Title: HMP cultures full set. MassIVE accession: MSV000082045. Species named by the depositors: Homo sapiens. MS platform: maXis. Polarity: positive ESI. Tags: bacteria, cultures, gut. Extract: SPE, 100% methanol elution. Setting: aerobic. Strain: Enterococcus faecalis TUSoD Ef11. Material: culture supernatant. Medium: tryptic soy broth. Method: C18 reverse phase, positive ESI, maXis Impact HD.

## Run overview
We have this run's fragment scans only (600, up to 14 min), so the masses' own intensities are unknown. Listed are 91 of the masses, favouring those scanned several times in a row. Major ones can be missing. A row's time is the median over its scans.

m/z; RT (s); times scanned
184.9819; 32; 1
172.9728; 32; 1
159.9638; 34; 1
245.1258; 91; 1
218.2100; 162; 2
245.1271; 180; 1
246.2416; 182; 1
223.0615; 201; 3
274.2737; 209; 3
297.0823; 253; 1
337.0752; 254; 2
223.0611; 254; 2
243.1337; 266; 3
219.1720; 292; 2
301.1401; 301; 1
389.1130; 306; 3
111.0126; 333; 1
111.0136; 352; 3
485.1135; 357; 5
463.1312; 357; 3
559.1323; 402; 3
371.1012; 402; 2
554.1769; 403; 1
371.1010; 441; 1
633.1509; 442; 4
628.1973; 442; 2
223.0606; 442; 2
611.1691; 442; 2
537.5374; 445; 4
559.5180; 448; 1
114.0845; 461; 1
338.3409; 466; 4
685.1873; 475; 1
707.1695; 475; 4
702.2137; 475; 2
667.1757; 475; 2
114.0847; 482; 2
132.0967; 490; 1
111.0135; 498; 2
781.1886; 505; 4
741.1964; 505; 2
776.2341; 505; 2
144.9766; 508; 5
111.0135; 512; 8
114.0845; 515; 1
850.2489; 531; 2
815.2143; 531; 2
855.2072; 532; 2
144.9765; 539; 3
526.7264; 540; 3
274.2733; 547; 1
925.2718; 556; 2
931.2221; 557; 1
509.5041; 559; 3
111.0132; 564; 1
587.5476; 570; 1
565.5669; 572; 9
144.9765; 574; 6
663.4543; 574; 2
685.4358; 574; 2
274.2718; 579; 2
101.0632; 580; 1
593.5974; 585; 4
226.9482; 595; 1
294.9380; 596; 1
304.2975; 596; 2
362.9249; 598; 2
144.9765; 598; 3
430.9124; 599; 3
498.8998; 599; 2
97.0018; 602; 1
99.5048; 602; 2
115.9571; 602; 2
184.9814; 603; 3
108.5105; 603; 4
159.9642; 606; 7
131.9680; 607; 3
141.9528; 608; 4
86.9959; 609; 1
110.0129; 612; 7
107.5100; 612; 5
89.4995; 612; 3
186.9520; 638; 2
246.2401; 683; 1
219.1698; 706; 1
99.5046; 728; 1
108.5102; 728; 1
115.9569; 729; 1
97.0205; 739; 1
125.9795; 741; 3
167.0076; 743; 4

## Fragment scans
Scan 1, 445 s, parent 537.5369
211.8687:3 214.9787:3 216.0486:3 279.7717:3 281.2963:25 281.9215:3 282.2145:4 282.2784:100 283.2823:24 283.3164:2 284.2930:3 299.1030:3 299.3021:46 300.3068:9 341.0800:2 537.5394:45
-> Ion C34H69N2O2+, likely [M+H]+ of C34H68N2O2; structure open. This scan alone may not settle the call.
Structure candidates for C34H68N2O2 [M+H]+, most likely first:
- N-[2-(hexadecanoylamino)ethyl]hexadecanamide, CCCCCCCCCCCCCCCC(=O)NCCNC(=O)CCCCCCCCCCCCCCC, p=46%
- not listed, p=54%
Peak assignments:
- 281.2963 = C18H37N2+
- 282.2784 = C18H36NO+
- 537.5394 = C34H69N2O2+ precursor

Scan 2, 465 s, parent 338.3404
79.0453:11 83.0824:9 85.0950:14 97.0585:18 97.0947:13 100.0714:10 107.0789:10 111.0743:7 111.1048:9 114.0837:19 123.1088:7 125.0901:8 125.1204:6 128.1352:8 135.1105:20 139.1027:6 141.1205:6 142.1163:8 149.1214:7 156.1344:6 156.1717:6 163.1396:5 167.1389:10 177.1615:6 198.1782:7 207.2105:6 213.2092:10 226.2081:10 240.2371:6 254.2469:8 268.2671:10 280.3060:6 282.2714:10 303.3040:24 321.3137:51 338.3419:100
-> Probably FA 22:1 amide, C22H43NO, as [M+H]+.

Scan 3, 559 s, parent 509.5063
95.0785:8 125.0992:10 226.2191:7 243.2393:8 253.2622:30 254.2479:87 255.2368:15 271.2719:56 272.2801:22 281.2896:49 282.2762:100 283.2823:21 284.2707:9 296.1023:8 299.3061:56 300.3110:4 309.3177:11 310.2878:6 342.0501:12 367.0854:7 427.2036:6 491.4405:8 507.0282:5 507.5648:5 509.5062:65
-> Ion C32H65N2O2+, likely [M+H]+ of C32H64N2O2; structure open. Class: Fatty Acyls.
Structure candidates for C32H64N2O2 [M+H]+, most likely first:
- N-[2-(tetradecanoylamino)ethyl]hexadecanamide, CCCCCCCCCCCCCCCC(=O)NCCNC(=O)CCCCCCCCCCCCC, p=50%
- not listed, p=50%
Peak assignments:
- 253.2622 = C16H33N2+
- 254.2479 = C16H32NO+
- 271.2719 = C16H35N2O+
- 282.2762 = C18H36NO+
- 299.3061 = C18H39N2O+
- 509.5062 = C32H65N2O2+ precursor

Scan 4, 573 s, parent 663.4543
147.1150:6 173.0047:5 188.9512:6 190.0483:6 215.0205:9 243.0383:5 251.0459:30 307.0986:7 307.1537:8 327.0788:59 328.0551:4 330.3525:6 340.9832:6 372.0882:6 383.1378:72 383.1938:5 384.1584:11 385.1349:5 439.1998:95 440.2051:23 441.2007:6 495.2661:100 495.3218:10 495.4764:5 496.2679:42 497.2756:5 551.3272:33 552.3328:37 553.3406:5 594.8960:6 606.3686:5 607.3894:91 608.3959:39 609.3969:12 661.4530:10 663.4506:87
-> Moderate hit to Tris(2,4-di-tert-butylphenyl)phosphate, c1cc(C(C)(C)C)cc(C(C)(C)C)c1OP(=O)(Oc1ccc(C(C)(C)C)cc1C(C)(C)C)Oc1ccc(C(C)(C)C)cc1C(C)(C)C; C42H63O4P as [M+H]+. The formula is firmer than the structure. Belongs to Organic acids and derivatives / Organic phosphoric acids and derivatives.
Peak assignments:
- 383.1378 = C22H24O4P+
- 439.1998 = C26H32O4P+
- 495.2661 = C30H40O4P+ (C12H24 lost)
- 551.3272 = C34H48O4P+ (C8H16 lost)
- 552.3328 = C34H49O4P+•
- 553.3406 = C34H50O4P+ (C8H14 lost)
- 607.3894 = C38H56O4P+ (C4H8 lost)
- 608.3959 = C38H57O4P+•
- 663.4506 = C42H64O4P+ precursor

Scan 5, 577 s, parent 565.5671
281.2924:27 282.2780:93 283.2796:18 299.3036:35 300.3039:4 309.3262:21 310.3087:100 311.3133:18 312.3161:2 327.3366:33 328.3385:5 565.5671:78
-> Likely N-[2-(hexadecanoylamino)ethyl]octadecanamide, CCCCCCCCCCCCCCCCCC(=O)NCCNC(=O)CCCCCCCCCCCCCCC or a close isomer (C36H72N2O2, [M+H]+). Class: Fatty Acyls.
Peak assignments:
- 281.2924 = C18H37N2+
- 282.2780 = C18H36NO+
- 299.3036 = C18H39N2O+
- 309.3262 = C20H41N2+
- 310.3087 = C20H40NO+
- 327.3366 = C20H43N2O+
- 565.5671 = C36H73N2O2+ precursor

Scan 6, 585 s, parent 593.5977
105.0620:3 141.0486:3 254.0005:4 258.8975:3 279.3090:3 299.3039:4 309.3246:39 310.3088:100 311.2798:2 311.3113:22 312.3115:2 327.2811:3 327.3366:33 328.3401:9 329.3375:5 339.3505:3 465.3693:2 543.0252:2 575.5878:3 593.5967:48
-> Likely CCCCCCCCCCCCCCCCCC(=O)NCCNC(=O)CCCCCCCCCCCCCCCCC or a close isomer (C38H76N2O2, [M+H]+). Class: Fatty Acyls.
Peak assignments:
- 299.3039 = C18H39N2O+
- 309.3246 = C20H41N2+
- 310.3088 = C20H40NO+
- 327.3366 = C20H43N2O+
- 593.5967 = C38H77N2O2+ precursor

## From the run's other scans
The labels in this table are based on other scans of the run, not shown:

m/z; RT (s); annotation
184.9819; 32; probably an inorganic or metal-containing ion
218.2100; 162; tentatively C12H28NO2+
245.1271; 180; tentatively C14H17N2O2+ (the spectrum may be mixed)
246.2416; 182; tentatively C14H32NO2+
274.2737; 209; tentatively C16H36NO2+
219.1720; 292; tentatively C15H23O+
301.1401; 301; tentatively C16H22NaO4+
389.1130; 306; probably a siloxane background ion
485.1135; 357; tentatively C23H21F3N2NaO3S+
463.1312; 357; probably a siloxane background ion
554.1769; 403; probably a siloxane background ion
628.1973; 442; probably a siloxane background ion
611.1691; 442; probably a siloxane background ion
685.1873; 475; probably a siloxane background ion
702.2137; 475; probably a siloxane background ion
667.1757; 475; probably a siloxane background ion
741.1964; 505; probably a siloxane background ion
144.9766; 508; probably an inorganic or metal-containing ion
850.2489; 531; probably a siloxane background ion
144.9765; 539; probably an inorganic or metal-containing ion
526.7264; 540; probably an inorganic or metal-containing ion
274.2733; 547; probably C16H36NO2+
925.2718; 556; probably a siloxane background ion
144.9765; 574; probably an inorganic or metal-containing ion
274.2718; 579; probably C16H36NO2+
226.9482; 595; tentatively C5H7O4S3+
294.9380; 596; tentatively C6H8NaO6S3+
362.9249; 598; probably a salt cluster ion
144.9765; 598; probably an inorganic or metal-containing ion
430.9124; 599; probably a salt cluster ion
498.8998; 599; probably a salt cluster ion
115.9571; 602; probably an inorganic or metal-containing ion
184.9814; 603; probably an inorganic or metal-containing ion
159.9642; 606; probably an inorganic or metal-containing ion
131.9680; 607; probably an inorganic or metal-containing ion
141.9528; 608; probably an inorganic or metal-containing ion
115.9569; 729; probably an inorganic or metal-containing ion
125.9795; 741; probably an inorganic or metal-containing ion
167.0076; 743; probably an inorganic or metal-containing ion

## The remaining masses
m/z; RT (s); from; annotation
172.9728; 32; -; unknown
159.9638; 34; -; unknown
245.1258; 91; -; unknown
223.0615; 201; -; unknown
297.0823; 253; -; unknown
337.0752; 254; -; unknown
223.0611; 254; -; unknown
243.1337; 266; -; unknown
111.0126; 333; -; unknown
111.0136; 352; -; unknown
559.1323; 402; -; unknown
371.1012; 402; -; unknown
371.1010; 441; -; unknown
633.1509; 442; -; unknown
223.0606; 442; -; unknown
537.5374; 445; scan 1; probably C34H68N2O2 [M+H]+
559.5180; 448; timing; probably [M+Na]+ of the molecule that gives 537.5374 (C34H68N2O2)
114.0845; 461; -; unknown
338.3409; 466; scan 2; likely FA 22:1 amide, C22H43NO [M+H]+, usually a lab contaminant
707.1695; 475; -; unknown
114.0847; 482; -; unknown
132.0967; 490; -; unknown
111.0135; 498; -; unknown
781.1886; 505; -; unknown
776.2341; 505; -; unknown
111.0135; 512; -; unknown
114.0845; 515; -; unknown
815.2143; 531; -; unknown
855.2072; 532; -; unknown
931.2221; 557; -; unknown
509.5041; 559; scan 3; probably C32H64N2O2 [M+H]+
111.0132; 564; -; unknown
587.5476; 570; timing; probably [M+Na]+ of the molecule that gives 565.5669 (likely N-[2-(hexadecanoylamino)ethyl]octadecanamide or an isomer), usually a lab contaminant
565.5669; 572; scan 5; likely N-[2-(hexadecanoylamino)ethyl]octadecanamide or an isomer, C36H72N2O2 [M+H]+, usually a lab contaminant
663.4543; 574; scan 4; tentatively Tris(2,4-di-tert-butylphenyl)phosphate or an isomer, C42H63O4P [M+H]+, usually a lab contaminant
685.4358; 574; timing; probably [M+Na]+ of the molecule that gives 663.4543 (tentatively Tris(2,4-di-tert-butylphenyl)phosphate or an isomer), usually a lab contaminant
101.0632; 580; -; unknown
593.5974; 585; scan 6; likely CCCCCCCCCCCCCCCCCC(=O)NCCNC(=O)CCCCCCCCCCCCCCCCC or an isomer, C38H76N2O2 [M+H]+, usually a lab contaminant
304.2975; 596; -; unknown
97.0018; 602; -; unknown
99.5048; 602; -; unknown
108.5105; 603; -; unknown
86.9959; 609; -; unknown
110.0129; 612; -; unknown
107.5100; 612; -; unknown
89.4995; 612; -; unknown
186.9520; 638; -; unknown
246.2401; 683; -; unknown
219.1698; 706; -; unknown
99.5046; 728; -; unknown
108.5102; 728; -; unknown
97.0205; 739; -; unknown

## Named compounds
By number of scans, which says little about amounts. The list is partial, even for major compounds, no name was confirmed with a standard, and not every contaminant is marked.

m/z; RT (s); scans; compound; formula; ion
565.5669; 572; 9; likely N-[2-(hexadecanoylamino)ethyl]octadecanamide or an isomer, usually a lab contaminant; C36H72N2O2; [M+H]+
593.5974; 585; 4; likely CCCCCCCCCCCCCCCCCC(=O)NCCNC(=O)CCCCCCCCCCCCCCCCC or an isomer, usually a lab contaminant; C38H76N2O2; [M+H]+
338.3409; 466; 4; likely FA 22:1 amide, usually a lab contaminant; C22H43NO; [M+H]+
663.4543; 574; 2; tentatively Tris(2,4-di-tert-butylphenyl)phosphate or an isomer, usually a lab contaminant; C42H63O4P; [M+H]+